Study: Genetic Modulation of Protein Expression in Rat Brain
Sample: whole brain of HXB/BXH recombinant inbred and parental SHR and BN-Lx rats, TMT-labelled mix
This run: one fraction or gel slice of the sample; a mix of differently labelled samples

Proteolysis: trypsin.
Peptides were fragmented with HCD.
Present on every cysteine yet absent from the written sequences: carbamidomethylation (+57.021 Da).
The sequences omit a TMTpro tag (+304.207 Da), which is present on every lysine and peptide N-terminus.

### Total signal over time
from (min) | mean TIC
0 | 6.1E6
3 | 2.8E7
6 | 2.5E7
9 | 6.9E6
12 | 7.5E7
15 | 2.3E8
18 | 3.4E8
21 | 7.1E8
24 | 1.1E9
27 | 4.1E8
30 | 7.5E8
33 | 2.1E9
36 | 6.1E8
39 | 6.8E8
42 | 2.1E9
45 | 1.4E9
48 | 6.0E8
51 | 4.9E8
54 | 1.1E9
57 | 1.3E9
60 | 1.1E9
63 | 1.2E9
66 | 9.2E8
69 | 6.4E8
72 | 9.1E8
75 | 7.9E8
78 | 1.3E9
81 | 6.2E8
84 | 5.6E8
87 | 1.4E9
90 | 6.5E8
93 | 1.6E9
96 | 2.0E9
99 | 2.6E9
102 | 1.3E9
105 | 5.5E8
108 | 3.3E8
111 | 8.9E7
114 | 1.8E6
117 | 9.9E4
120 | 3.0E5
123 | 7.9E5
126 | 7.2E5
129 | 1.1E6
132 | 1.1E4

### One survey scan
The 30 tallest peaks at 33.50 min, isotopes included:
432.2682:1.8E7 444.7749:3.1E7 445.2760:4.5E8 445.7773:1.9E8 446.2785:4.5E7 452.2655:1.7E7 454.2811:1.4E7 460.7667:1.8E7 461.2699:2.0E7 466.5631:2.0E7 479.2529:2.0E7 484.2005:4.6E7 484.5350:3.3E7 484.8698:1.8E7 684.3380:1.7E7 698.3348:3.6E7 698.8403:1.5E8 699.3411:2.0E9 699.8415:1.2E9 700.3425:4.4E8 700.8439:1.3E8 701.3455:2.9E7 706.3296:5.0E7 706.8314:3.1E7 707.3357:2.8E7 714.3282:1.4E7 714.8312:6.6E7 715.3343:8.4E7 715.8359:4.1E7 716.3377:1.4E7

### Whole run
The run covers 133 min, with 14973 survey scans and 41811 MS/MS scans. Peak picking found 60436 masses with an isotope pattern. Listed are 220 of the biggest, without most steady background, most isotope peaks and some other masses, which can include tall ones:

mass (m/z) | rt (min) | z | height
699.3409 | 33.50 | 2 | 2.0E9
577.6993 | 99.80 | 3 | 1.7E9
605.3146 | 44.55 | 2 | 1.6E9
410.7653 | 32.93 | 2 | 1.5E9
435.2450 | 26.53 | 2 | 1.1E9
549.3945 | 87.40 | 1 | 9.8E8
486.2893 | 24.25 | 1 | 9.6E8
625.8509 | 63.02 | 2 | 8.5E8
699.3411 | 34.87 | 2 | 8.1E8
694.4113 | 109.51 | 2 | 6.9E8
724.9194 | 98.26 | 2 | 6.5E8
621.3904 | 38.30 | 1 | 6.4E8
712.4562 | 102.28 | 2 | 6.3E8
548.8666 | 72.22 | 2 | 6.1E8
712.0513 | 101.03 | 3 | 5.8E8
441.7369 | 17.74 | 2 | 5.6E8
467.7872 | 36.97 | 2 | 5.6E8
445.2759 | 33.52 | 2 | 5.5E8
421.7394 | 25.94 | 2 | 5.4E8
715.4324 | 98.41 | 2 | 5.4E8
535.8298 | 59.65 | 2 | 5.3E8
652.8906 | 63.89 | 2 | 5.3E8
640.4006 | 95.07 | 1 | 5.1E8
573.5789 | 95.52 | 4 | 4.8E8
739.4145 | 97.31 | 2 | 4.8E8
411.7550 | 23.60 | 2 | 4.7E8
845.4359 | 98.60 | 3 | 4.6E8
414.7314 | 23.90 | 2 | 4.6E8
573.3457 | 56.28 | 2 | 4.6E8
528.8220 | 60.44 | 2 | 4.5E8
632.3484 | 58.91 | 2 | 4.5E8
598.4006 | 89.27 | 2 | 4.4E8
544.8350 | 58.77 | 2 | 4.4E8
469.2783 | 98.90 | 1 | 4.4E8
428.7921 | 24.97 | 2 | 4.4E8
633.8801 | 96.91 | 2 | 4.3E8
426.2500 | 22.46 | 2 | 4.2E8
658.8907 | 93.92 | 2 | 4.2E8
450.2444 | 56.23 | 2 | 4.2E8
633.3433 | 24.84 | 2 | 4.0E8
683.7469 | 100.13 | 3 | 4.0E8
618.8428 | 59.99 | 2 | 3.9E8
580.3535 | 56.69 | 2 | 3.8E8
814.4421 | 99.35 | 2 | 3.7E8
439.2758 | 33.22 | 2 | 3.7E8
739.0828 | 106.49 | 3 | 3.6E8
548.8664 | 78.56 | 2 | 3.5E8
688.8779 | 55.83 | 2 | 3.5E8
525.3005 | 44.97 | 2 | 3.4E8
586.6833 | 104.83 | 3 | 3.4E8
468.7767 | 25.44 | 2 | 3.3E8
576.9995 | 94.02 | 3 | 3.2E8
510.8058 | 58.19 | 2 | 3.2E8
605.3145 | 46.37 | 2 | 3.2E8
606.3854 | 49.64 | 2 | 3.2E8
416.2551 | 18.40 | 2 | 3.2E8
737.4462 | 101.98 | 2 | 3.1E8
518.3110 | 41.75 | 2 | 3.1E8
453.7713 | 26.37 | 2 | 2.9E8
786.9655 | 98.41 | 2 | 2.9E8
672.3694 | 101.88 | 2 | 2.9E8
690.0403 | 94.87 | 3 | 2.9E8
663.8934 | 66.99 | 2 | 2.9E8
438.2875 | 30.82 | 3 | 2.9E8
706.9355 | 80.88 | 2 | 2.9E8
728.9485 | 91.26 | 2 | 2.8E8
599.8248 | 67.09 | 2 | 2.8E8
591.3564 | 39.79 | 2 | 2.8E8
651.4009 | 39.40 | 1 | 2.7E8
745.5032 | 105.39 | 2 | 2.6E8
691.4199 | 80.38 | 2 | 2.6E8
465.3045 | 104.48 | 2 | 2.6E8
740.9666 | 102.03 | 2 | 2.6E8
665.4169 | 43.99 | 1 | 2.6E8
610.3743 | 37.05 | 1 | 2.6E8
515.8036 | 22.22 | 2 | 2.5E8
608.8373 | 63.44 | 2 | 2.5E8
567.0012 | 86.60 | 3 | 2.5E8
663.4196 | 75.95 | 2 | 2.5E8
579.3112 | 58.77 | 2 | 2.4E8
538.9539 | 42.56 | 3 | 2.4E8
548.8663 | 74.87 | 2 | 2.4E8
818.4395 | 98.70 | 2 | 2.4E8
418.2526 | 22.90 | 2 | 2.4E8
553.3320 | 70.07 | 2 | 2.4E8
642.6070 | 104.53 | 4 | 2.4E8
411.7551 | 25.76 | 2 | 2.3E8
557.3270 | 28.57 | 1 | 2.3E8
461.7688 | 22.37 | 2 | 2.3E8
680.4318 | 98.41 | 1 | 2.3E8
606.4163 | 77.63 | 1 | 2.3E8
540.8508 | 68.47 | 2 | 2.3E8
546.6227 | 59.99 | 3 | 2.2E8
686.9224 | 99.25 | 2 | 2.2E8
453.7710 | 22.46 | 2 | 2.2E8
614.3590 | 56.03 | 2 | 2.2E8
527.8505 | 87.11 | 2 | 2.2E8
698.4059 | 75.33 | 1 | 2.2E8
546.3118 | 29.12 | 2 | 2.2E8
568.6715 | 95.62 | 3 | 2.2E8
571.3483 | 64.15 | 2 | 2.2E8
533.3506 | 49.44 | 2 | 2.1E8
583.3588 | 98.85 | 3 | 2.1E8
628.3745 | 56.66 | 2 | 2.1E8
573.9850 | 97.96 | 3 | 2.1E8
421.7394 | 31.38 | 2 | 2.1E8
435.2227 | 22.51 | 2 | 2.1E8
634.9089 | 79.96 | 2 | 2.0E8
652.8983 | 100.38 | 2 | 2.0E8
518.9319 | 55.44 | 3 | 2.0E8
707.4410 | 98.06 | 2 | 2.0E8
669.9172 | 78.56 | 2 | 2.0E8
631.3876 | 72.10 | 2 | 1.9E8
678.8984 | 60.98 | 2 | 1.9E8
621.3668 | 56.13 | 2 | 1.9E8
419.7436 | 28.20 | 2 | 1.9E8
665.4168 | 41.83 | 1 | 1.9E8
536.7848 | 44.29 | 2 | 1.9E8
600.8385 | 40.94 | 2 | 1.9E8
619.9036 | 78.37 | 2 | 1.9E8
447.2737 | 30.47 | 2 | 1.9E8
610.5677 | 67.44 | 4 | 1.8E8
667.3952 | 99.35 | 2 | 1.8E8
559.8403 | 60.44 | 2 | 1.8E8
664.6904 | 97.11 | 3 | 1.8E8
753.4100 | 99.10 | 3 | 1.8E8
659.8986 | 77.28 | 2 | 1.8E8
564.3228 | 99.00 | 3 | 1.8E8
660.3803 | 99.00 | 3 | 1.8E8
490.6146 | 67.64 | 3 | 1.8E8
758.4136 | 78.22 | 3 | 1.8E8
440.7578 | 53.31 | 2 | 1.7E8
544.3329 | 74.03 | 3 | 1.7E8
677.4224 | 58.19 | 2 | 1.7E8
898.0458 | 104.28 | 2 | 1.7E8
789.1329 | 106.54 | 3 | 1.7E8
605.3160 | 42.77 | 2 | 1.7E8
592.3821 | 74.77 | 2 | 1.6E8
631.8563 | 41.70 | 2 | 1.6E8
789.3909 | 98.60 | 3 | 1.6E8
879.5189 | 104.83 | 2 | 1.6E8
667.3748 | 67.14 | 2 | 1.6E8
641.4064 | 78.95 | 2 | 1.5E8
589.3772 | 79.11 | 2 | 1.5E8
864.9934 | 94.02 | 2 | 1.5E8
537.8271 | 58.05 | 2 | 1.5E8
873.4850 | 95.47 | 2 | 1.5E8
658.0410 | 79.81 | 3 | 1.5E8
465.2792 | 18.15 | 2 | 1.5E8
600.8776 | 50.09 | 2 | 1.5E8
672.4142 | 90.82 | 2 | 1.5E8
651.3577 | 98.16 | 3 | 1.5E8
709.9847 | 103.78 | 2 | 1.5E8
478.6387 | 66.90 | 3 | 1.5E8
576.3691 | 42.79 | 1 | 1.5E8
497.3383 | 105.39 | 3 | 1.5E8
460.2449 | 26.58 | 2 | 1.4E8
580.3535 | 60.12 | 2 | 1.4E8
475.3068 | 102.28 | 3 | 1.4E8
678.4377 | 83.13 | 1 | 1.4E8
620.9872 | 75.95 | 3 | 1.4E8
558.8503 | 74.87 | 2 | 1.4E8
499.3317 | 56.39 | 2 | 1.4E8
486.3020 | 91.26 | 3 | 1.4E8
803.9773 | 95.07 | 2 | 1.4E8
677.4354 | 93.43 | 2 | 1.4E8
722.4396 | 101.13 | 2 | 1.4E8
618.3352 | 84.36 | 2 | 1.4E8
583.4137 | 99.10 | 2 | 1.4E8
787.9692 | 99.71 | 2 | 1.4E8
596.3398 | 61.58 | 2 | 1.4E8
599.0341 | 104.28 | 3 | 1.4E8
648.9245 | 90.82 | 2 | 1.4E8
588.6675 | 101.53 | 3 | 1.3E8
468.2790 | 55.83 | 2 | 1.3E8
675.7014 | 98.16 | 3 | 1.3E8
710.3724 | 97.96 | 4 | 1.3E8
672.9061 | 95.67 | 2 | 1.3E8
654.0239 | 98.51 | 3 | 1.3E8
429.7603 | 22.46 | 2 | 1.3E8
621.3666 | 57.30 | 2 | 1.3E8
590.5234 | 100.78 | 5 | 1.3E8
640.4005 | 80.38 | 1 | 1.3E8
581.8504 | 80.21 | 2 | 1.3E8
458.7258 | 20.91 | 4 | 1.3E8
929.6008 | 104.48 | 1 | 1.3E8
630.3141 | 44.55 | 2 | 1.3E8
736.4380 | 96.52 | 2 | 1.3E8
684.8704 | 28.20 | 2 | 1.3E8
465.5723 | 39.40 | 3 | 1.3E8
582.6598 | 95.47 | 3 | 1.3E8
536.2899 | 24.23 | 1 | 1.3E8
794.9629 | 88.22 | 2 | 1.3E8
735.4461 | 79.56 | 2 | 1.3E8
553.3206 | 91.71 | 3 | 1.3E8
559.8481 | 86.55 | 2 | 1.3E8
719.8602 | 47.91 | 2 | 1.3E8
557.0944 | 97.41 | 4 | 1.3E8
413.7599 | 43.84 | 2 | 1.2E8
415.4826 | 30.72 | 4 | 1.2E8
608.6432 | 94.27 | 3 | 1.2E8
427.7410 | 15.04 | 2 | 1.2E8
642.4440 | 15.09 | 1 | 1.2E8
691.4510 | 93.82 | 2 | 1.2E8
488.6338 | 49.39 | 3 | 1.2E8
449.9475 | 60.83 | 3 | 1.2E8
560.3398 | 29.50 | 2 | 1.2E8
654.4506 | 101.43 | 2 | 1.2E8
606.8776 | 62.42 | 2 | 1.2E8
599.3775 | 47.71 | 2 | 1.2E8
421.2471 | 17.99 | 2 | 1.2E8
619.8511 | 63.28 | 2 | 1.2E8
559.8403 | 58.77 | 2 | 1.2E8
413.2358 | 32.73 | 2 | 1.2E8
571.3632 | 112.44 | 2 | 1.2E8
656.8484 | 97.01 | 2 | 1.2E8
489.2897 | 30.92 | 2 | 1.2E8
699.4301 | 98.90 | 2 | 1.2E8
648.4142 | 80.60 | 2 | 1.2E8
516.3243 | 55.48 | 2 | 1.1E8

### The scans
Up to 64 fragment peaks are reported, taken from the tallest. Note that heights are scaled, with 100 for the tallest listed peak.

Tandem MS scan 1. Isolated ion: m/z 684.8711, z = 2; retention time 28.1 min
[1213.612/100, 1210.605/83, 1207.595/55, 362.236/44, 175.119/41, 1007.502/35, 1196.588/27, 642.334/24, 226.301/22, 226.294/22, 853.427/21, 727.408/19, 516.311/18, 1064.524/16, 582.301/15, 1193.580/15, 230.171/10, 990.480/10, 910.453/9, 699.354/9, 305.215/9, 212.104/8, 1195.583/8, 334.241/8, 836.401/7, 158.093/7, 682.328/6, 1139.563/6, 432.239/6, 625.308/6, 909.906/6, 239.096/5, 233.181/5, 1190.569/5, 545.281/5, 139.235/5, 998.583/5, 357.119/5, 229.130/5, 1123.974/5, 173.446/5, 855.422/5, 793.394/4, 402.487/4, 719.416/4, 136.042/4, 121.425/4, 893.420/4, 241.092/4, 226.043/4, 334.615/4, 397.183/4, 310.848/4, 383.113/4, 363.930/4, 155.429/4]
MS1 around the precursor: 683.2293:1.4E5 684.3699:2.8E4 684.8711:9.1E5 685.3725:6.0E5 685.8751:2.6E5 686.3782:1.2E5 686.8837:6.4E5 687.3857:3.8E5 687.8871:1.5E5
Proposed peptide: GPGPGGPGGAGGAR
Match probability: 0.99
Source protein: Neurogranin (Nrgn, Q04940)
Marked peaks: 175.119 y1 +R; 545.281 y7; 642.334 y8 +P; 699.354 y9 +G; 853.427 y11 +PG; 910.453 y12 +G; 1007.502 y13 +P; 362.236 b1 +G; 516.311 b3 +PG; 727.408 b6 +PGG; 158.093 y1-NH3; 229.130 y2-NH3; 625.308 y8-NH3; 682.328 y9-NH3; 836.401 y11-NH3; 893.420 y12-NH3; 990.480 y13-NH3; 334.241 a1; 212.104 GPG internal; 397.183 PGGAGG internal; 305.215 cleaved tag

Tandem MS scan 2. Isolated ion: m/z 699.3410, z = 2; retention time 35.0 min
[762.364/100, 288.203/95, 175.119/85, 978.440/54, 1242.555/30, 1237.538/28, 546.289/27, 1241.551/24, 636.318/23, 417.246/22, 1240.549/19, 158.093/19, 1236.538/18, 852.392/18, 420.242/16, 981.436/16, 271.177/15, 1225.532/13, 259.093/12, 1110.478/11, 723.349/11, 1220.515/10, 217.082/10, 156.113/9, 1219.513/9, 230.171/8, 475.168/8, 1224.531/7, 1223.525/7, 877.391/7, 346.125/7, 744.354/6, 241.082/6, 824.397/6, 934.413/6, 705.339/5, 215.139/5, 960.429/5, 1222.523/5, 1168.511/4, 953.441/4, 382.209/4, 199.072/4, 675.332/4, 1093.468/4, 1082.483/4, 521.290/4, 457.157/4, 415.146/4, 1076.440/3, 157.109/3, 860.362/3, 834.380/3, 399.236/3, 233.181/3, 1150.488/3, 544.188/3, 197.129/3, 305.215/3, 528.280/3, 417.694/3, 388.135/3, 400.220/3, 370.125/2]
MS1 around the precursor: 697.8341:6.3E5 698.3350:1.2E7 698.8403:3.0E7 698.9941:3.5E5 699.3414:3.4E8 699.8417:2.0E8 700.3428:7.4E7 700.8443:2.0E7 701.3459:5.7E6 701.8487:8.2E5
Proposed peptide: DTDSEEEIR
Match probability: 0.99
Source protein: Calmodulin-1 (Calm1, P0DP29) (or a close relative)
Marked peaks: 175.119 y1 +R; 288.203 y2 +I; 417.246 y3 +E; 546.289 y4 +E; 675.332 y5 +E; 762.364 y6 +S; 877.391 y7 +D; 978.440 y8 +T; 420.242 b1 +D; 521.290 b2 +T; 636.318 b3 +D; 723.349 b4 +S; 852.392 b5 +E; 981.436 b6 +E; 1110.478 b7 +E; 157.109 y1-H2O; 158.093 y1-NH3; 271.177 y2-NH3; 399.236 y3-H2O; 400.220 y3-NH3; 528.280 y4-H2O; 744.354 y6-H2O; 860.362 y7-NH3; 960.429 y8-H2O; 705.339 b4-H2O; 834.380 b5-H2O; 824.397 a5; 953.441 a6; 1082.483 a7; 199.072 TD-H2O internal; 217.082 TD internal; 241.082 EE-H2O internal; 259.093 EE internal; 346.125 SEE internal; 370.125 EEE-H2O internal; 388.135 EEE internal; 475.168 SEEE internal; 305.215 cleaved tag

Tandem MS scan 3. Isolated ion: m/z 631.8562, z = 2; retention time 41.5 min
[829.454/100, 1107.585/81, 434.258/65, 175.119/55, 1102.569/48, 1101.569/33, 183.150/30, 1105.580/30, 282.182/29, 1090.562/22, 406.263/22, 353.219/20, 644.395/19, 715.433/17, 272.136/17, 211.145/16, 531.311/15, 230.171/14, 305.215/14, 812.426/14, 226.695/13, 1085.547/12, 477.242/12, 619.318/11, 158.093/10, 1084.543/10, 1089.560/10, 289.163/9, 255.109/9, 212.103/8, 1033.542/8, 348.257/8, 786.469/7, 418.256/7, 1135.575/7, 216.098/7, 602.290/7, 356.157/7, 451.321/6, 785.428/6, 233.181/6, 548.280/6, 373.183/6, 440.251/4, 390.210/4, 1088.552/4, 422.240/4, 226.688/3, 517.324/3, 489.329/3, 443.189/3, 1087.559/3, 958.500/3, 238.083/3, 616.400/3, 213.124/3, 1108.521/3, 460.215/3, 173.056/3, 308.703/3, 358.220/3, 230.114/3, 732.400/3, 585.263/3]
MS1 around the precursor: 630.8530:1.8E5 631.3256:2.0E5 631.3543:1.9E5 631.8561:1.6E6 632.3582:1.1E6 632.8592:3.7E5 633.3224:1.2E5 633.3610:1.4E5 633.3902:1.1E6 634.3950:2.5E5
Proposed peptide: EPIAASTNR
Match probability: 0.99
Source protein: Spectrin alpha chain, non-erythrocytic 1 (Sptan1, P16086)
Marked peaks: 175.119 y1 +R; 289.163 y2 +N; 390.210 y3 +T; 477.242 y4 +S; 548.280 y5 +A; 619.318 y6 +A; 732.400 y7 +I; 829.454 y8 +P; 434.258 b1 +E; 531.311 b2 +P; 644.395 b3 +I; 715.433 b4 +A; 786.469 b5 +A; 158.093 y1-NH3; 272.136 y2-NH3; 373.183 y3-NH3; 460.215 y4-NH3; 602.290 y6-NH3; 812.426 y8-NH3; 406.263 a1; 616.400 a3; 183.150 PI-CO internal; 211.145 PI internal; 212.103 AAS-H2O internal; 216.098 TN internal; 230.114 AAS internal; 282.182 PIA internal; 353.219 PIAA internal; 440.251 PIAAS internal; 305.215 cleaved tag

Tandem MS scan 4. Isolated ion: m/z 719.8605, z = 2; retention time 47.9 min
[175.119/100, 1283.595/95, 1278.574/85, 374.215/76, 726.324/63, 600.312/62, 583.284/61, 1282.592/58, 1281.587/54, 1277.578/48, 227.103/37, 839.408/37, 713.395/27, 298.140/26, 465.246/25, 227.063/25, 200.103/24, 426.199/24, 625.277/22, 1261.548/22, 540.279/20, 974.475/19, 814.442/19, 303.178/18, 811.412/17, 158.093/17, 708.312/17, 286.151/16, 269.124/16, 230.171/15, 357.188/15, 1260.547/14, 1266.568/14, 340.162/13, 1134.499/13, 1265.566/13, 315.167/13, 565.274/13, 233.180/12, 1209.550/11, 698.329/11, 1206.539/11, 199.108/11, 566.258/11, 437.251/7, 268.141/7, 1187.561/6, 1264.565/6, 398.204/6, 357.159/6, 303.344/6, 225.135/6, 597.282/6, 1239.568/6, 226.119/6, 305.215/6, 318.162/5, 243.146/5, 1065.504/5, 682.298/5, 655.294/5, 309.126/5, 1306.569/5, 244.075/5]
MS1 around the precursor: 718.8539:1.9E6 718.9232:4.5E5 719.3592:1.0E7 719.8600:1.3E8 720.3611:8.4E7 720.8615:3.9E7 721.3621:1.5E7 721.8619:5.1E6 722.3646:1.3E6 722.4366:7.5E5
Proposed peptide: CCTLPEAQR
Match probability: 0.99
Source protein: Albumin (Alb, P02770)
Marked peaks: 175.119 y1 +R; 303.178 y2 +Q; 374.215 y3 +A; 600.312 y5 +PE; 713.395 y6 +L; 814.442 y7 +T; 974.475 y8 +C; 465.246 b1 +C; 625.277 b2 +C; 726.324 b3 +T; 839.408 b4 +L; 1065.504 b6 +PE; 158.093 y1-NH3; 286.151 y2-NH3; 357.188 y3-NH3; 583.284 y5-NH3; 708.312 b3-H2O; 437.251 a1; 597.282 a2; 698.329 a3; 811.412 a4; 199.108 PE-CO internal; 200.103 AQ internal; 227.103 PE internal; 298.140 PEA internal; 426.199 PEAQ internal; 305.215 cleaved tag

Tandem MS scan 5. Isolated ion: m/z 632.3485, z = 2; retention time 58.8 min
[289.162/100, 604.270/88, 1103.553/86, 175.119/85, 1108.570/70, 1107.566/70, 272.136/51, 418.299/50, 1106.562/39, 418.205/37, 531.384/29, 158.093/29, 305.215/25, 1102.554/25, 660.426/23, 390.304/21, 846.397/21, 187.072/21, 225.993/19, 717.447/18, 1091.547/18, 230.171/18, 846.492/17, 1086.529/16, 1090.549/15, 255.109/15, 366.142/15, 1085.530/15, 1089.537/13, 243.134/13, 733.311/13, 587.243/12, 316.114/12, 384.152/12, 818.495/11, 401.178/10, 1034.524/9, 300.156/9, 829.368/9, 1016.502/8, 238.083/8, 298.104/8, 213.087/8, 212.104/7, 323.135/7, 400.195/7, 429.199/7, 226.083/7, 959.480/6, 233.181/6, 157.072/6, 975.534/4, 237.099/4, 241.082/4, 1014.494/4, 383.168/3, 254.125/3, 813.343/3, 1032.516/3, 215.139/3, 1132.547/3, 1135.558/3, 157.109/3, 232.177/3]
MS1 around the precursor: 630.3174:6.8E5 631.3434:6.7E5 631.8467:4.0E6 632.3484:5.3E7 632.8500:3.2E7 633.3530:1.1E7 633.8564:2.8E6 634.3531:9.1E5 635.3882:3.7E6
Proposed peptide: LLEGEENR
Match probability: 0.99
Source protein: Glial fibrillary acidic protein (Gfap, P47819)
Marked peaks: 175.119 y1 +R; 289.162 y2 +N; 418.205 y3 +E; 604.270 y5 +GE; 733.311 y6 +E; 846.397 y7 +L; 418.299 b1 +L; 531.384 b2 +L; 660.426 b3 +E; 717.447 b4 +G; 846.492 b5 +E; 975.534 b6 +E; 157.109 y1-H2O; 158.093 y1-NH3; 272.136 y2-NH3; 400.195 y3-H2O; 401.178 y3-NH3; 587.243 y5-NH3; 829.368 y7-NH3; 390.304 a1; 818.495 a5; 187.072 EG internal; 215.139 LE-CO internal; 243.134 LE internal; 298.104 EGE-H2O internal; 300.156 LEG internal; 316.114 EGE internal; 429.199 LEGE internal; 305.215 cleaved tag

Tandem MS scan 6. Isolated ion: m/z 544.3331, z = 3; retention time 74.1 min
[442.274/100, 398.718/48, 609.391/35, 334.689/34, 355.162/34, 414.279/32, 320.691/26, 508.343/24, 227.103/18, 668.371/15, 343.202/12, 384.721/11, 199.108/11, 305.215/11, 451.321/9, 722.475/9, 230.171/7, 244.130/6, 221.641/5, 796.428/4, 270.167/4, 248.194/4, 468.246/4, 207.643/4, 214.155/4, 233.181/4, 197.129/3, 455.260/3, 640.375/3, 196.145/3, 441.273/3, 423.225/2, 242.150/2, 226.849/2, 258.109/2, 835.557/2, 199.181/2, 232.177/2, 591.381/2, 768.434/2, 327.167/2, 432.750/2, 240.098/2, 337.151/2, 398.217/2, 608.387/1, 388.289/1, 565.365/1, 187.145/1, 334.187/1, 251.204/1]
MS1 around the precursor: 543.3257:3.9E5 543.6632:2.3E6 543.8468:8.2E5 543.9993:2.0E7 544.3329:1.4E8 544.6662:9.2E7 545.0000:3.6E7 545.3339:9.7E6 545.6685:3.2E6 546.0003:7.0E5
Proposed peptide: HPQELLASK
Match probability: 0.95
Source protein: Carboxylic ester hydrolase (Ces2j, D3ZP14)
Marked peaks: 451.321 y1 +K; 609.391 y3 +AS; 722.475 y4 +L; 835.557 y5 +L; 442.274 b1 +H; 221.641 b1^2; 270.167 b2^2 +P; 796.428 b4 +QE; 398.718 b4^2; 455.260 b5^2 +L; 591.381 y3-H2O; 414.279 a1; 768.434 a4; 240.098 QE-H2O internal; 258.109 QE internal; 337.151 PQE-H2O internal; 355.162 PQE internal; 468.246 PQEL internal; 305.215 cleaved tag

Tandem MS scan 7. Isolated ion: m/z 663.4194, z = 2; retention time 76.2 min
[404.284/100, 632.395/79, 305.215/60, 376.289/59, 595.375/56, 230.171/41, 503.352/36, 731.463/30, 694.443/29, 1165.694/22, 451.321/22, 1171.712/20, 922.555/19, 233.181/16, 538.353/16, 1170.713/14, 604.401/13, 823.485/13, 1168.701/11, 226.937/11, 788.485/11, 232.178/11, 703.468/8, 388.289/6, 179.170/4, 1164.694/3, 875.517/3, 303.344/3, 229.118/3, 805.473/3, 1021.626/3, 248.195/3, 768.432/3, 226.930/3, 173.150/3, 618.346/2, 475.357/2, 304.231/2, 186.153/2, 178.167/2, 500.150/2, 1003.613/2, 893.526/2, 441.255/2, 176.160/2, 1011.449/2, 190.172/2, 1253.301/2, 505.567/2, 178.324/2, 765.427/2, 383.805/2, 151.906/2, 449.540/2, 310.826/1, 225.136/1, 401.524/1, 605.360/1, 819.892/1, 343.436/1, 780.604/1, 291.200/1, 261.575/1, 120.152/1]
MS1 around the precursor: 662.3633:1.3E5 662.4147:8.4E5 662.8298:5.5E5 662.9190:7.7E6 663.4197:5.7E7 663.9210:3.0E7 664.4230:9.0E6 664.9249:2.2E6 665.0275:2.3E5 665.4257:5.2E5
Proposed peptide: VVEVGSK
Match probability: 0.98
Source protein: Pyruvate kinase PKM (Pkm, P11980)
Marked peaks: 451.321 y1 +K; 538.353 y2 +S; 595.375 y3 +G; 694.443 y4 +V; 823.485 y5 +E; 922.555 y6 +V; 404.284 b1 +V; 503.352 b2 +V; 632.395 b3 +E; 731.463 b4 +V; 788.485 b5 +G; 875.517 b6 +S; 805.473 y5-H2O; 376.289 a1; 475.357 a2; 604.401 a3; 703.468 a4; 229.118 VE internal; 305.215 cleaved tag

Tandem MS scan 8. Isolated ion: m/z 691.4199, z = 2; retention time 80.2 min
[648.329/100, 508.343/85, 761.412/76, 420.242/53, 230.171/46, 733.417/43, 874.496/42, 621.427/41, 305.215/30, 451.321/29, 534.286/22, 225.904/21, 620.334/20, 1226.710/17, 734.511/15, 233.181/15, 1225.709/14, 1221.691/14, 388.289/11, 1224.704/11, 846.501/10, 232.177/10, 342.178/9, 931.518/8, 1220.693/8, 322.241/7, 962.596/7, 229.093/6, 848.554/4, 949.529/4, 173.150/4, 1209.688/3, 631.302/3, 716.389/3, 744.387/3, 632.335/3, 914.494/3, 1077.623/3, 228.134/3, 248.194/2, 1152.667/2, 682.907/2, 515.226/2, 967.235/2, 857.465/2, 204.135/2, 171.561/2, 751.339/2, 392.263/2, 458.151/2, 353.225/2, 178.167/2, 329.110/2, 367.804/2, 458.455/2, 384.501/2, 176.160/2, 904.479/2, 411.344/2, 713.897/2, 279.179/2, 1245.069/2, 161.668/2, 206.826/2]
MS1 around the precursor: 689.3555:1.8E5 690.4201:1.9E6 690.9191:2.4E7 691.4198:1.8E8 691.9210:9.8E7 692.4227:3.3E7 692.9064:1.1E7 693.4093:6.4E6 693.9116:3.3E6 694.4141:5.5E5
Proposed peptide: DNNLLGK
Match probability: 0.99
Source protein: Heat shock cognate 71 kDa protein (Hspa8, P63018) (or a close relative)
Marked peaks: 451.321 y1 +K; 508.343 y2 +G; 621.427 y3 +L; 734.511 y4 +L; 848.554 y5 +N; 962.596 y6 +N; 420.242 b1 +D; 534.286 b2 +N; 648.329 b3 +N; 761.412 b4 +L; 874.496 b5 +L; 931.518 b6 +G; 631.302 b3-NH3; 744.387 b4-NH3; 857.465 b5-NH3; 914.494 b6-NH3; 620.334 a3; 733.417 a4; 846.501 a5; 682.907 precursor-NH3^2; 228.134 NL internal; 229.093 NN internal; 342.178 NNL internal; 305.215 cleaved tag

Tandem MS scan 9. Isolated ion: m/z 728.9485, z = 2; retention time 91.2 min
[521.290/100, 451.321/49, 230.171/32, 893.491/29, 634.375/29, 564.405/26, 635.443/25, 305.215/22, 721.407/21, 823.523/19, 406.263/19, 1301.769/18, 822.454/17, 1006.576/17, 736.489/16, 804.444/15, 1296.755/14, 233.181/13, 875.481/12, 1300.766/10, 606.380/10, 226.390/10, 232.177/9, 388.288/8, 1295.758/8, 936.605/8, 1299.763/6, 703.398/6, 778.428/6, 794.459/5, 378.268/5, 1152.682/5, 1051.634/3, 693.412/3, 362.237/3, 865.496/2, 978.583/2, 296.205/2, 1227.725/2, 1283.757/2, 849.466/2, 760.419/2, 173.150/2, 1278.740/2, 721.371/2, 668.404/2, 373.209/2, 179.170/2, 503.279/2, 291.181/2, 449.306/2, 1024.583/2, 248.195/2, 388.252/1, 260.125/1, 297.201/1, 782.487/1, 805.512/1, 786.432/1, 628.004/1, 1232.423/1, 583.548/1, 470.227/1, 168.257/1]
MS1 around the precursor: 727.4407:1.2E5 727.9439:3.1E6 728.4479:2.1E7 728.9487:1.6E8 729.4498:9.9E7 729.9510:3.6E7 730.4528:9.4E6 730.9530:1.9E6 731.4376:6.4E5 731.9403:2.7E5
Proposed peptide: TDISTALK
Match probability: 0.99
Source protein: Neurofilament medium polypeptide (Nefm, P12839)
Marked peaks: 451.321 y1 +K; 564.405 y2 +L; 635.443 y3 +A; 736.489 y4 +T; 823.523 y5 +S; 936.605 y6 +I; 1051.634 y7 +D; 406.263 b1 +T; 521.290 b2 +D; 634.375 b3 +I; 721.407 b4 +S; 822.454 b5 +T; 893.491 b6 +A; 1006.576 b7 +L; 805.512 y5-H2O; 503.279 b2-H2O; 703.398 b4-H2O; 804.444 b5-H2O; 875.481 b6-H2O; 378.268 a1; 606.380 a3; 693.412 a4; 794.459 a5; 865.496 a6; 978.583 a7; 260.125 STA internal; 373.209 ISTA internal; 305.215 cleaved tag

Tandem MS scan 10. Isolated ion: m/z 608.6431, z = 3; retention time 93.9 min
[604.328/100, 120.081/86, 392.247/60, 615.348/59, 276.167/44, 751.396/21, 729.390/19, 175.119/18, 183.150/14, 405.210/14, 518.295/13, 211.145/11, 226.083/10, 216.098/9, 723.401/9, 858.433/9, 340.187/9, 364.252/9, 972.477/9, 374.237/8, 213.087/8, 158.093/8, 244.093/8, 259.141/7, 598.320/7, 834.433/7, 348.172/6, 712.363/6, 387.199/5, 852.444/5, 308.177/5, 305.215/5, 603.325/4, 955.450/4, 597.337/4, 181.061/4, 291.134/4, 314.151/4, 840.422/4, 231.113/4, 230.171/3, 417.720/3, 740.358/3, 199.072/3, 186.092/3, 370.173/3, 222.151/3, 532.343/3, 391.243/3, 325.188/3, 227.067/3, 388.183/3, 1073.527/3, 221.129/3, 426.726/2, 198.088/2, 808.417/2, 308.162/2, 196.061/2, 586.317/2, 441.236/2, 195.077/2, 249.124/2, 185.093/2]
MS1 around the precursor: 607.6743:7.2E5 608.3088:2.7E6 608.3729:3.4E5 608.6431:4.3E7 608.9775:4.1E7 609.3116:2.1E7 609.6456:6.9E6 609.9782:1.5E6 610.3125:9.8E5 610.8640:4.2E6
Proposed peptide: SPDFTNENPLETR
Match probability: 0.99
Source protein: Sodium/potassium-transporting ATPase subunit alpha-1 (Atp1a1, P06685)
Marked peaks: 175.119 y1 +R; 276.167 y2 +T; 405.210 y3 +E; 518.295 y4 +L; 615.348 y5 +P; 308.177 y5^2; 729.390 y6 +N; 858.433 y7 +E; 972.477 y8 +N; 1073.527 y9 +T; 392.247 b1 +S; 604.328 b3 +PD; 751.396 b4 +F; 852.444 b5 +T; 158.093 y1-NH3; 259.141 y2-NH3; 387.199 y3-H2O; 388.183 y3-NH3; 597.337 y5-H2O; 598.320 y5-NH3; 712.363 y6-NH3; 840.422 y7-H2O; 955.450 y8-NH3; 586.317 b3-H2O; 834.433 b5-H2O; 364.252 a1; 723.401 a4; 183.150 PL-CO internal; 185.093 PD-CO internal; 198.088 TN-H2O internal; 211.145 PL internal; 213.087 PD internal; 216.098 TN internal; 221.129 FT-CO internal; 226.083 NE-H2O internal; 231.113 FT-H2O internal; 244.093 NE internal; 249.124 FT internal; 325.188 NPL internal; 340.187 PLE internal; 441.236 PLET internal; 120.081 F immonium; 305.215 cleaved tag

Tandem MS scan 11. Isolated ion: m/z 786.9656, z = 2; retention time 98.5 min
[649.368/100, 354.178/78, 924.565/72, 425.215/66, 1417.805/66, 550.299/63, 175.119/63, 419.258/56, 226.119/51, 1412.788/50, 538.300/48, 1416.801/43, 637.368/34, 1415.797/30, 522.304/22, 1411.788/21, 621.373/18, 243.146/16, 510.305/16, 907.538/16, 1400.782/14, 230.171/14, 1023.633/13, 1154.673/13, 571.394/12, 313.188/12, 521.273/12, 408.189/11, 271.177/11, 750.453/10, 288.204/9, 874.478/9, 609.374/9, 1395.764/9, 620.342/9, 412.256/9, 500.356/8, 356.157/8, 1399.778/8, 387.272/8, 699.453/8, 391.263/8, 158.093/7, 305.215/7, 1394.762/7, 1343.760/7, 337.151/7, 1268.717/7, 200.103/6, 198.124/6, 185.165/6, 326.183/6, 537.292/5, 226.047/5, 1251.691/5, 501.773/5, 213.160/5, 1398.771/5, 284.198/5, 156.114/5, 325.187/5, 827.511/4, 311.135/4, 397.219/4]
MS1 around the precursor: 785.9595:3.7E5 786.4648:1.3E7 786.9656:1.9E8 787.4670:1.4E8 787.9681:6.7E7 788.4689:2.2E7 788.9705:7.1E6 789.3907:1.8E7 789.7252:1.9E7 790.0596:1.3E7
Proposed peptide: NMVPQQALVIR
Match probability: 0.99
Source protein: Sodium/potassium-transporting ATPase subunit alpha-3 (Atp1a3, P06687) (or a close relative)
Marked peaks: 175.119 y1 +R; 288.204 y2 +I; 387.272 y3 +V; 500.356 y4 +L; 571.394 y5 +A; 699.453 y6 +Q; 827.511 y7 +Q; 924.565 y8 +P; 1023.633 y9 +V; 1154.673 y10 +M; 419.258 b1 +N; 550.299 b2 +M; 649.368 b3 +V; 874.478 b5 +PQ; 158.093 y1-NH3; 271.177 y2-NH3; 907.538 y8-NH3; 391.263 a1; 522.304 a2; 621.373 a3; 185.165 LV-CO internal; 198.124 PQ-CO internal; 200.103 QA internal; 213.160 LV internal; 226.119 PQ internal; 284.198 ALV internal; 313.188 QAL internal; 325.187 VPQ internal; 354.178 PQQ internal; 412.256 QALV internal; 425.215 PQQA internal; 538.300 PQQAL internal; 637.368 PQQALV internal; 305.215 cleaved tag

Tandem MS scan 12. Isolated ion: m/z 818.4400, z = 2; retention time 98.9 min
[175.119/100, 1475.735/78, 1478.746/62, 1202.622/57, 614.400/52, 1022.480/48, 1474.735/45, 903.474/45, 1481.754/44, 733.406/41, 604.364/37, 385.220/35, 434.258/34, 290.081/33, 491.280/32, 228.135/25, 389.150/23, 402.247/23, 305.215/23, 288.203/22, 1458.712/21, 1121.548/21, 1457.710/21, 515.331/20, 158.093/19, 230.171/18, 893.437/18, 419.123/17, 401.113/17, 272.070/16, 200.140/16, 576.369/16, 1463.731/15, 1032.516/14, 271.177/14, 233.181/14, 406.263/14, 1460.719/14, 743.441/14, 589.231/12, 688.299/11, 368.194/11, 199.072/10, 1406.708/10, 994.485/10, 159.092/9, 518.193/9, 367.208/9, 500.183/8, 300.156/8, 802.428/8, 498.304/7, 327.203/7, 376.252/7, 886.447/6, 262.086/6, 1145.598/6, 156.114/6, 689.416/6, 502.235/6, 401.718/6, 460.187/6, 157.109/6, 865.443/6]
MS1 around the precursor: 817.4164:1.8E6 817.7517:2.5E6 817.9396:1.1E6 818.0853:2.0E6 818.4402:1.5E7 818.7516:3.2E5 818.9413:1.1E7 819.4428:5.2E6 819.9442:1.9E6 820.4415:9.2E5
Proposed peptide: EGIECEVINLR
Match probability: 0.99
Source protein: Pyruvate dehydrogenase E1 component subunit beta, mitochondrial (Pdhb, P49432)
Marked peaks: 175.119 y1 +R; 288.203 y2 +L; 402.247 y3 +N; 515.331 y4 +I; 614.400 y5 +V; 743.441 y6 +E; 903.474 y7 +C; 1032.516 y8 +E; 1145.598 y9 +I; 1202.622 y10 +G; 434.258 b1 +E; 491.280 b2 +G; 604.364 b3 +I; 733.406 b4 +E; 893.437 b5 +C; 1022.480 b6 +E; 1121.548 b7 +V; 157.109 y1-H2O; 158.093 y1-NH3; 271.177 y2-NH3; 385.220 y3-NH3; 498.304 y4-NH3; 886.447 y7-NH3; 406.263 a1; 576.369 a3; 865.443 a5; 994.485 a6; 200.140 IN-CO internal; 228.135 IN internal; 262.086 EC-CO internal; 272.070 EC-H2O internal; 290.081 EC internal; 300.156 GIE internal; 327.203 VIN internal; 389.150 CEV internal; 401.113 ECE-H2O internal; 419.123 ECE internal; 460.187 GIEC internal; 502.235 CEVI internal; 518.193 ECEV internal; 305.215 cleaved tag

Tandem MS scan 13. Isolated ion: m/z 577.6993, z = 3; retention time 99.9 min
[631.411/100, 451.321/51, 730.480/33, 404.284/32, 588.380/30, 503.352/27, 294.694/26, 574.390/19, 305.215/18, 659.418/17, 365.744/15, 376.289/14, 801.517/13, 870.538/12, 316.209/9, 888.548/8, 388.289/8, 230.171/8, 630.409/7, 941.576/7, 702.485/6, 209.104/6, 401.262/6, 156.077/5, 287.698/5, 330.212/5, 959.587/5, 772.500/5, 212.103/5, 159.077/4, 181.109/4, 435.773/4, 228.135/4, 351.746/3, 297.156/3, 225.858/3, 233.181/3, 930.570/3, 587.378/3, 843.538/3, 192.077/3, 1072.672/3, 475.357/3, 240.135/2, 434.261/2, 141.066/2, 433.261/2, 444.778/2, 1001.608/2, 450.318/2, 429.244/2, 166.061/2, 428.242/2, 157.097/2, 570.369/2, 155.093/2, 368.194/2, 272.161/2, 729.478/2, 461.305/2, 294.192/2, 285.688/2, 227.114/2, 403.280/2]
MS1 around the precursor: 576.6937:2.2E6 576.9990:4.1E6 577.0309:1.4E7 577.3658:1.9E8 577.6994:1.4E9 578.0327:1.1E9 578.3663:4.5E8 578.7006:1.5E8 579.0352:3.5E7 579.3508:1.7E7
Proposed peptide: VVAGVASALAHK
Match probability: 0.99
Source protein: Hemoglobin subunit beta-1 (Hbb, P02091) (or a close relative)
Marked peaks: 451.321 y1 +K; 588.380 y2 +H; 294.694 y2^2; 659.418 y3 +A; 330.212 y3^2; 772.500 y4 +L; 843.538 y5 +A; 930.570 y6 +S; 1001.608 y7 +A; 404.284 b1 +V; 503.352 b2 +V; 574.390 b3 +A; 631.411 b4 +G; 730.480 b5 +V; 801.517 b6 +A; 888.548 b7 +S; 959.587 b8 +A; 1072.672 b9 +L; 570.369 y2-H2O; 870.538 b7-H2O; 941.576 b8-H2O; 376.289 a1; 475.357 a2; 702.485 a5; 141.066 AS-H2O internal; 157.097 GV internal; 159.077 AS internal; 181.109 AH-CO internal; 209.104 AH internal; 228.135 VAG internal; 272.161 SAL internal; 305.215 cleaved tag

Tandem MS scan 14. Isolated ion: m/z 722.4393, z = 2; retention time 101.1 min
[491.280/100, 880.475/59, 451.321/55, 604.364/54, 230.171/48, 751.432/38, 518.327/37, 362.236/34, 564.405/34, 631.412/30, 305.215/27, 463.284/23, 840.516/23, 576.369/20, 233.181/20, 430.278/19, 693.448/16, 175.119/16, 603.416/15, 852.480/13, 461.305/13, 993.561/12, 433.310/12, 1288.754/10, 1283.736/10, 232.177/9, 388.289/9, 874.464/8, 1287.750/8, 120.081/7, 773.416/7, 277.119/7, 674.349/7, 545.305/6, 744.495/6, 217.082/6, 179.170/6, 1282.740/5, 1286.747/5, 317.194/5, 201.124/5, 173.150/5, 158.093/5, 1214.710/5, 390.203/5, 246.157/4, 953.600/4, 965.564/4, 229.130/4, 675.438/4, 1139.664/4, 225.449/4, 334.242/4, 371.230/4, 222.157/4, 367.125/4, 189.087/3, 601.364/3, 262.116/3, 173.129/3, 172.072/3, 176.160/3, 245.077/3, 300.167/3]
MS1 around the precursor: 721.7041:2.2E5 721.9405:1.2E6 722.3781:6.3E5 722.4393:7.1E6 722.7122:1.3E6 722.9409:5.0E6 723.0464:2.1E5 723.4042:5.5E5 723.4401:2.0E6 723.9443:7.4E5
Proposed peptide: GEIFELK
Match probability: 0.98
Source protein: AP-1 complex subunit beta-1 (Ap1b1, P52303) (or a close relative)
Marked peaks: 451.321 y1 +K; 564.405 y2 +L; 693.448 y3 +E; 840.516 y4 +F; 953.600 y5 +I; 362.236 b1 +G; 491.280 b2 +E; 604.364 b3 +I; 751.432 b4 +F; 880.475 b5 +E; 993.561 b6 +L; 433.310 y1-H2O; 675.438 y3-H2O; 334.242 a1; 463.284 a2; 576.369 a3; 852.480 a5; 965.564 a6; 277.119 FE internal; 390.203 EIF internal; 120.081 F immonium; 305.215 cleaved tag

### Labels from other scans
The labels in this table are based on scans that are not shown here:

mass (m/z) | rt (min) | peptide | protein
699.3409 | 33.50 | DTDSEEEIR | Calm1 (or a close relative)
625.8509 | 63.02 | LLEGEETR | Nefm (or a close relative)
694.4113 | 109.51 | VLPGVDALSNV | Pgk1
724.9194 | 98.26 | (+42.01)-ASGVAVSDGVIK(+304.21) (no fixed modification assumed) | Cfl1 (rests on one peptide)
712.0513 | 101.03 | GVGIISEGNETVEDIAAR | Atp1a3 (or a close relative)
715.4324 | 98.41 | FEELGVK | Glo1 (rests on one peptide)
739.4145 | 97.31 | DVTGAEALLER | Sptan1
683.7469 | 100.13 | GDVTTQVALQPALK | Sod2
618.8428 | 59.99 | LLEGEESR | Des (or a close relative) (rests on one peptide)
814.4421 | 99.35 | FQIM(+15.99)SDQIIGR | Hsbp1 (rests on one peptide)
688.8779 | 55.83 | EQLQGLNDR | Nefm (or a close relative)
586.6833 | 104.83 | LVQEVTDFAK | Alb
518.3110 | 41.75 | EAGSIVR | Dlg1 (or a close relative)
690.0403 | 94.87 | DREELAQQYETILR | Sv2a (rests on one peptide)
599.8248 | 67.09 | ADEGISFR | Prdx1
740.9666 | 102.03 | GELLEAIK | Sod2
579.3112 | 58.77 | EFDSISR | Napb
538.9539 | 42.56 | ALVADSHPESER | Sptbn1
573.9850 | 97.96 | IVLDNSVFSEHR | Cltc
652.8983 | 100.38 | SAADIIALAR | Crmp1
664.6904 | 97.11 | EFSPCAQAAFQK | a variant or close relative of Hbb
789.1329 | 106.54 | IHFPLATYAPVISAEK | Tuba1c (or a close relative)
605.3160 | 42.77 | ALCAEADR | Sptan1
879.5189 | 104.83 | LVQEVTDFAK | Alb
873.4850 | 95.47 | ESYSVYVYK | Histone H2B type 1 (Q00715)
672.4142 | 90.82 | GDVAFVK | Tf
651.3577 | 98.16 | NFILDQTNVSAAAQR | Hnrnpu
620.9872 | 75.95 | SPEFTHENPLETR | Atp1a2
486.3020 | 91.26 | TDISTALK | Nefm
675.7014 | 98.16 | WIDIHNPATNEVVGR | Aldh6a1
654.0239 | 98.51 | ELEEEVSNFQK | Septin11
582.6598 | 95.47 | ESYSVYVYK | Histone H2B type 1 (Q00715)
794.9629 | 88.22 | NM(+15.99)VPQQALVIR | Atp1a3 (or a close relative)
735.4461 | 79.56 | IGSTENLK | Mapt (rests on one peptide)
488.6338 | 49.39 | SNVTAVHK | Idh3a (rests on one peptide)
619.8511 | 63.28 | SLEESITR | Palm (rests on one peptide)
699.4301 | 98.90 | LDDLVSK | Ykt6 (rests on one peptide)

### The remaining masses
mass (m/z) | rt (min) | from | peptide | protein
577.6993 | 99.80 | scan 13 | VVAGVASALAHK | Hbb (or a close relative)
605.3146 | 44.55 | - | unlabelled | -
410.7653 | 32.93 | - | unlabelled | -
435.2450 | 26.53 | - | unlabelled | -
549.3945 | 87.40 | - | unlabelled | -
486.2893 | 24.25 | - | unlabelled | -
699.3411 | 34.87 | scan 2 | DTDSEEEIR | Calm1 (or a close relative)
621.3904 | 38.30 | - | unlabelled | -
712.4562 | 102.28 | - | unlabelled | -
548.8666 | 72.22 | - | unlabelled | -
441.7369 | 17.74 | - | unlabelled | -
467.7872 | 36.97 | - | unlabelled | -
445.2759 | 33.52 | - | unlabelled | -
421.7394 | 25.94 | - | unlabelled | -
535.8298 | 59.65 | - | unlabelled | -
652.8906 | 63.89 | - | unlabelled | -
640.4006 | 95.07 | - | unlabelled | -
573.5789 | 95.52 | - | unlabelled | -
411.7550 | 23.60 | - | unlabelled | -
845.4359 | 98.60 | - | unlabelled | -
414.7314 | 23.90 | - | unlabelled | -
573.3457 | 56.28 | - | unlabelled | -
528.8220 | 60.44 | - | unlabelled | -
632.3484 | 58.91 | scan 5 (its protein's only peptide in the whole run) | LLEGEENR | Gfap (rests on one peptide)
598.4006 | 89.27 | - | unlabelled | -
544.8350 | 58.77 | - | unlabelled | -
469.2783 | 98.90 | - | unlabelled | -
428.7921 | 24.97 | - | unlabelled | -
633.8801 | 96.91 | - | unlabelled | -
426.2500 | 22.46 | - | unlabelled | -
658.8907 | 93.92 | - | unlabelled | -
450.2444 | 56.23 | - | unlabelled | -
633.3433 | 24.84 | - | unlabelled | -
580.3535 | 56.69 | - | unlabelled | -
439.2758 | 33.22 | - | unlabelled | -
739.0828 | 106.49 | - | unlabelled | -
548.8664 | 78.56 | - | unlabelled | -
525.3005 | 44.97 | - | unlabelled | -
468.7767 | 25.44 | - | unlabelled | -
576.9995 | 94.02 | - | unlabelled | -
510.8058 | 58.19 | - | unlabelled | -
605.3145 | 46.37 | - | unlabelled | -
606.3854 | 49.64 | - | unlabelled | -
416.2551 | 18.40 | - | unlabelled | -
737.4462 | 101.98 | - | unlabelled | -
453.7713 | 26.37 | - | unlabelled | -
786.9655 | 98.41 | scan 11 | NMVPQQALVIR | Atp1a3 (or a close relative)
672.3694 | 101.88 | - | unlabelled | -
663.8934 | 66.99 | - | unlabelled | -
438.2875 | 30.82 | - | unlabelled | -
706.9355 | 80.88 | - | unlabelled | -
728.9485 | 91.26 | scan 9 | TDISTALK | Nefm
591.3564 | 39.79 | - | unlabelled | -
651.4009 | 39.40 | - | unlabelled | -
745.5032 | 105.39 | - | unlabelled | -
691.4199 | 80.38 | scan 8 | DNNLLGK | Hspa8 (or a close relative)
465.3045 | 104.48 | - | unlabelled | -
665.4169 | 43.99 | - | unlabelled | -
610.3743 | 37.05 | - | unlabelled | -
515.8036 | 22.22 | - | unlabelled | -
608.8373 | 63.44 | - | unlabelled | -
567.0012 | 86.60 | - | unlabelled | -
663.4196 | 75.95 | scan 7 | VVEVGSK | Pkm
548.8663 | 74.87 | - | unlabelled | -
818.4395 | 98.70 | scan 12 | EGIECEVINLR | Pdhb
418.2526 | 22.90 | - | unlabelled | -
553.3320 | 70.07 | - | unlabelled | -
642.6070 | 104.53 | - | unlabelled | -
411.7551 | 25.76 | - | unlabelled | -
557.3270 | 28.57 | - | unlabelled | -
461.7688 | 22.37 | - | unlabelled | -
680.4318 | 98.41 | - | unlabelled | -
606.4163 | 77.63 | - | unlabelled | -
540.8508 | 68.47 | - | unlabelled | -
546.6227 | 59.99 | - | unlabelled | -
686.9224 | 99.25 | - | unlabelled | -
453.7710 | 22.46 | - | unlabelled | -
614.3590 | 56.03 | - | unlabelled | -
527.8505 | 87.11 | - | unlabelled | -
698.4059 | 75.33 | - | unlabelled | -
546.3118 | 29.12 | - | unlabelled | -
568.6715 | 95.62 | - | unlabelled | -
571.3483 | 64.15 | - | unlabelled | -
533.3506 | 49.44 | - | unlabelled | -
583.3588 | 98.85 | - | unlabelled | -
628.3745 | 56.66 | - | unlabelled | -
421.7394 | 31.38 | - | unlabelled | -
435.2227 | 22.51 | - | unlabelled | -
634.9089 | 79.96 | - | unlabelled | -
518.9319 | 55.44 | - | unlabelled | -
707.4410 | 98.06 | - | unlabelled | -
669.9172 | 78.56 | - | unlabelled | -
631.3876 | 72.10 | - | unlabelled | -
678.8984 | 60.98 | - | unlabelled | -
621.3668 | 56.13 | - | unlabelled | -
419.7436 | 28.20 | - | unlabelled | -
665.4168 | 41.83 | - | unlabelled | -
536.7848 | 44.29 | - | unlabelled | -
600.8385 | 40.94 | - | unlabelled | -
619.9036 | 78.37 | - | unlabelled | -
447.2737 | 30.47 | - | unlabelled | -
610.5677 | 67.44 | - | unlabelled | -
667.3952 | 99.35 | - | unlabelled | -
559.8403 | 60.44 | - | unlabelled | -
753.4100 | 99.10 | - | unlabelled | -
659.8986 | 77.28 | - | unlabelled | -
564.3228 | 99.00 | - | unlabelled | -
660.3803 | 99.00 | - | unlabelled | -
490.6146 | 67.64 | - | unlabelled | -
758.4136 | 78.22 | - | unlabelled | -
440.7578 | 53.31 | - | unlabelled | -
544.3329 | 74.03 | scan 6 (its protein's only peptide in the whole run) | HPQELLASK | Ces2j (rests on one peptide)
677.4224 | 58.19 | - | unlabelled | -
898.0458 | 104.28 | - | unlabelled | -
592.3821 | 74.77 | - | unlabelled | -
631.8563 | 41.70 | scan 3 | EPIAASTNR | Sptan1
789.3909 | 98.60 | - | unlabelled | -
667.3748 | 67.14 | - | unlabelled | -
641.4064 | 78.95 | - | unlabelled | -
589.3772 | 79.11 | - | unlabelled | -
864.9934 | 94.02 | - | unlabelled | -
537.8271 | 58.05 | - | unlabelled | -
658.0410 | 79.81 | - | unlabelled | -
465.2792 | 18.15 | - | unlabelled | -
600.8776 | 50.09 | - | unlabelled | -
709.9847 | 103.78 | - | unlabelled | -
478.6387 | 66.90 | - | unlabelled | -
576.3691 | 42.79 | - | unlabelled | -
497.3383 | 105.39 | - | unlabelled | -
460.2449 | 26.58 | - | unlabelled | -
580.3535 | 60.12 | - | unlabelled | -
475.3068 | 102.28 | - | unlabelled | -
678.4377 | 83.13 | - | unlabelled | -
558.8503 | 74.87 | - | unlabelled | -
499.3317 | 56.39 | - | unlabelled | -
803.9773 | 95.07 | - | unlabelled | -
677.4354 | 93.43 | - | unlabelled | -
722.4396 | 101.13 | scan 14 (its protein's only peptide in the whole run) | GEIFELK | Ap1b1 (or a close relative) (rests on one peptide)
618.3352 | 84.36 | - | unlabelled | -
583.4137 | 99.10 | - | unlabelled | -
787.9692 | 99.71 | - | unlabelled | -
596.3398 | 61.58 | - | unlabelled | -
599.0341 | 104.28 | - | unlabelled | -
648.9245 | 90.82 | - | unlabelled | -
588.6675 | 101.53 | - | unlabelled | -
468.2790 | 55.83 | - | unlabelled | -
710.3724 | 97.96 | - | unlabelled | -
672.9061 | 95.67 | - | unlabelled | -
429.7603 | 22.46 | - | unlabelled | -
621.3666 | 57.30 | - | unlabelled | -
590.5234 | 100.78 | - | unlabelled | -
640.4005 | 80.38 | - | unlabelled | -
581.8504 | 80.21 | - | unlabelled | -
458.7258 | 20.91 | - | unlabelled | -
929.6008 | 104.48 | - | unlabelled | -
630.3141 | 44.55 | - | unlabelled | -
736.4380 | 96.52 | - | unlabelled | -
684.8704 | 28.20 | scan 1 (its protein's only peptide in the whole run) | GPGPGGPGGAGGAR | Nrgn (rests on one peptide)
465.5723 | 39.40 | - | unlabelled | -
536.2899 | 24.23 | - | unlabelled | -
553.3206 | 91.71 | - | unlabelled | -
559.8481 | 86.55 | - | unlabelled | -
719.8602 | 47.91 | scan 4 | CCTLPEAQR | Alb
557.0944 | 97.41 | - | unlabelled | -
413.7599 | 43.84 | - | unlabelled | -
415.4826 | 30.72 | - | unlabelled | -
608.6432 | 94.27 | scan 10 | SPDFTNENPLETR | Atp1a1
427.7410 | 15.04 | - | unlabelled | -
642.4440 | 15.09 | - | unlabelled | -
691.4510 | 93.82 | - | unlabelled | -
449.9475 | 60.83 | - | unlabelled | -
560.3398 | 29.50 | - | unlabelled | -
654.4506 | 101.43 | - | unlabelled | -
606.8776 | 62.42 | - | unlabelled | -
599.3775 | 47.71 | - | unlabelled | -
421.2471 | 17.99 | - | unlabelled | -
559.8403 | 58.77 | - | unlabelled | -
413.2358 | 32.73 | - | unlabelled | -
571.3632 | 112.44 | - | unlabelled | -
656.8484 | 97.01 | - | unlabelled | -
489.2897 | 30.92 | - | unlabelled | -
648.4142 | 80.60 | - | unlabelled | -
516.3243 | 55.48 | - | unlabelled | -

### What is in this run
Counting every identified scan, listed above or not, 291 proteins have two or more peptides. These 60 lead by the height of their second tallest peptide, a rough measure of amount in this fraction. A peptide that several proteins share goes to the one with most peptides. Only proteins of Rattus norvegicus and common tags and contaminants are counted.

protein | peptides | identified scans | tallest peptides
Neurofilament medium polypeptide (Nefm, P12839) | 5 | 25 | 8.5E8 3.5E8 2.8E8
Sodium/potassium-transporting ATPase subunit alpha-3 (Atp1a3, P06687) | 8 | 110 | 5.8E8 2.9E8 1.3E8
Superoxide dismutase [Mn], mitochondrial (Sod2, P07895) | 2 | 8 | 4.0E8 2.6E8
Spectrin alpha chain, non-erythrocytic 1 (Sptan1, P16086) | 8 | 24 | 4.8E8 2.1E8 1.7E8
Heat shock cognate 71 kDa protein (Hspa8, P63018) | 6 | 24 | 2.6E8 1.8E8 7.3E7
Hemoglobin subunit beta-1 (Hbb, P02091) | 6 | 20 | 1.7E9 1.8E8 1.2E7
Albumin (Alb, P02770) | 2 | 8 | 3.4E8 1.3E8
Actin, cytoplasmic 2 (Actg1, P63259) (or a close relative) | 5 | 55 | 5.4E8 1.1E8 2.3E7
Serotransferrin (Tf, P12346) | 2 | 4 | 1.5E8 9.9E7
Clathrin heavy chain 1 (Cltc, P11442) | 6 | 24 | 2.1E8 9.5E7 3.7E7
Disks large homolog 1 (Dlg1, Q62696) | 3 | 7 | 3.1E8 9.1E7 7.7E6
Methylmalonate-semialdehyde/malonate-semialdehyde dehydrogenase [acylating], mitochondrial (Aldh6a1, Q02253) | 4 | 12 | 1.3E8 9.0E7 1.1E7
Sodium/potassium-transporting ATPase subunit alpha-2 (Atp1a2, P06686) | 2 | 14 | 1.4E8 8.5E7
NADH dehydrogenase [ubiquinone] 1 alpha subcomplex subunit 2 (Ndufa2, D3ZS58) | 2 | 8 | 1.1E8 7.7E7
Syntaxin-1A (Stx1a, P32851) | 3 | 8 | 8.0E7 7.1E7 9.4E5
Septin-11 (Septin11, B3GNI6) | 2 | 4 | 1.3E8 6.1E7
Spectrin beta chain (Sptbn1, A6JQC5) | 8 | 16 | 2.4E8 5.9E7 3.1E7
Dynamin-1 (Dnm1, P21575) | 4 | 9 | 1.0E8 4.8E7 2.5E7
Ankyrin 2 (Ank2, A0A0G2KAS9) | 10 | 17 | 4.4E7 4.2E7 2.6E7
Tubulin alpha-1C chain (Tuba1c, Q6AYZ1) (or a close relative) | 4 | 19 | 1.7E8 4.1E7 3.4E7
Heat shock protein 105 kDa (Hsph1, Q66HA8) | 2 | 5 | 5.4E7 4.1E7
T-complex protein 1 subunit theta (Cct8, D4ACB8) | 2 | 3 | 1.4E8 4.0E7
Cbx5 protein (Cbx5, B2RYU7) | 3 | 6 | 4.2E7 3.9E7 1.4E7
Myosin-9 (Myh9, Q62812) | 4 | 8 | 5.2E7 3.8E7 1.3E7
AP-2 complex subunit beta (Ap2b1, P62944) | 2 | 6 | 5.6E7 3.6E7
Microtubule-associated protein 2 (Map2, P15146) | 2 | 7 | 6.0E7 3.2E7
Heterogeneous nuclear ribonucleoprotein L (Hnrnpl, F1LQ48) | 2 | 8 | 3.9E7 3.0E7
Microtubule-associated protein 1A (Map1a, P34926) | 6 | 13 | 4.5E7 2.8E7 2.8E7
Thimet oligopeptidase (Thop1, P24155) | 3 | 4 | 3.6E7 2.7E7 5.1E6
Heat shock 70 kDa protein 4L (Hspa4l, F7F2F3) | 3 | 9 | 3.0E7 2.5E7 2.6E6
Calmodulin-1 (Calm1, P0DP29) | 3 | 31 | 2.0E9 2.4E7 7.4E6
Pyruvate dehydrogenase E1 component subunit beta, mitochondrial (Pdhb, P49432) | 4 | 8 | 2.4E8 2.4E7 1.1E7
Glutamine synthetase (Glul, P09606) | 4 | 5 | 7.5E7 2.4E7 5.1E6
Protein phosphatase inhibitor 2 (Ppp1r2, P50411) | 2 | 2 | 2.5E7 2.4E7
Alanine aminotransferase 1 (Gpt, P25409) | 2 | 3 | 3.9E7 2.3E7
Cullin-associated NEDD8-dissociated protein 1 (Cand1, P97536) | 2 | 6 | 2.9E7 2.2E7
Tubulin beta-5 chain (Tubb5, P69897) (or a close relative) | 4 | 5 | 3.1E7 2.0E7 9.3E6
Protein bassoon (Bsn, O88778) | 4 | 8 | 1.9E7 1.7E7 8.1E6
ATP-dependent 6-phosphofructokinase, muscle type (Pfkm, P47858) | 4 | 6 | 9.8E7 1.6E7 8.1E6
Sarcoplasmic/endoplasmic reticulum calcium ATPase 1 (Atp2a1, Q64578) (or a close relative) | 3 | 6 | 2.8E7 1.6E7 3.2E5
Plasma membrane calcium-transporting ATPase 3 (Atp2b3, Q64568) | 2 | 4 | 2.9E7 1.6E7
Aspartate aminotransferase, mitochondrial (Got2, P00507) | 2 | 3 | 1.9E7 1.6E7
Hepatocyte growth factor-regulated tyrosine kinase substrate (Hgs, Q9JJ50) | 2 | 3 | 1.0E8 1.6E7
ATP synthase F(1) complex catalytic subunit beta, mitochondrial (Atp5f1b, P10719) | 5 | 9 | 2.2E7 1.5E7 1.9E6
Microtubule-actin cross-linking factor 1 (Macf1, D3ZHV2) | 6 | 6 | 1.5E7 1.5E7 2.9E6
Long-chain specific acyl-CoA dehydrogenase, mitochondrial (Acadl, P15650) | 2 | 4 | 3.0E7 1.5E7
Ankyrin-3 (Ank3, O70511) | 6 | 8 | 2.9E7 1.4E7 9.0E6
T-complex protein 1 subunit beta (Cct2, Q5XIM9) | 2 | 2 | 5.0E7 1.4E7
Cytoplasmic dynein 1 heavy chain 1 (Dync1h1, P38650) | 7 | 13 | 1.5E7 1.3E7 1.3E7
EF-hand domain-containing protein D2 (Efhd2, Q4FZY0) | 4 | 11 | 1.3E7 1.2E7 5.3E6
Septin (Septin7, A2VCW8) | 3 | 5 | 1.2E7 1.2E7 2.9E6
Cytochrome c, somatic (Cycs, P62898) | 2 | 5 | 4.7E7 1.2E7
Inositol-3-phosphate synthase 1 (Isyna1, Q6AYK3) | 2 | 5 | 1.4E7 1.2E7
Vacuolar protein sorting-associated protein 35 (Vps35, A0A8I6AI89) | 3 | 4 | 2.7E7 1.2E7 9.3E5
Glutaredoxin-3 (Glrx3, Q9JLZ1) | 2 | 4 | 3.5E7 1.2E7
Neurotrimin (Ntm, Q62718) | 2 | 3 | 4.1E7 1.2E7
Phosphatidylinositol 4-kinase alpha (Pi4ka, O08662) | 3 | 10 | 1.2E7 1.1E7 4.4E5
Heat shock 70 kDa protein 4 (Hspa4, O88600) | 3 | 9 | 1.8E7 1.1E7 1.1E7
14-3-3 protein zeta/delta (Ywhaz, P63102) | 3 | 6 | 8.1E7 1.1E7 3.1E6
Dynactin subunit 2 (Dctn2, Q6AYH5) | 2 | 4 | 2.5E7 1.1E7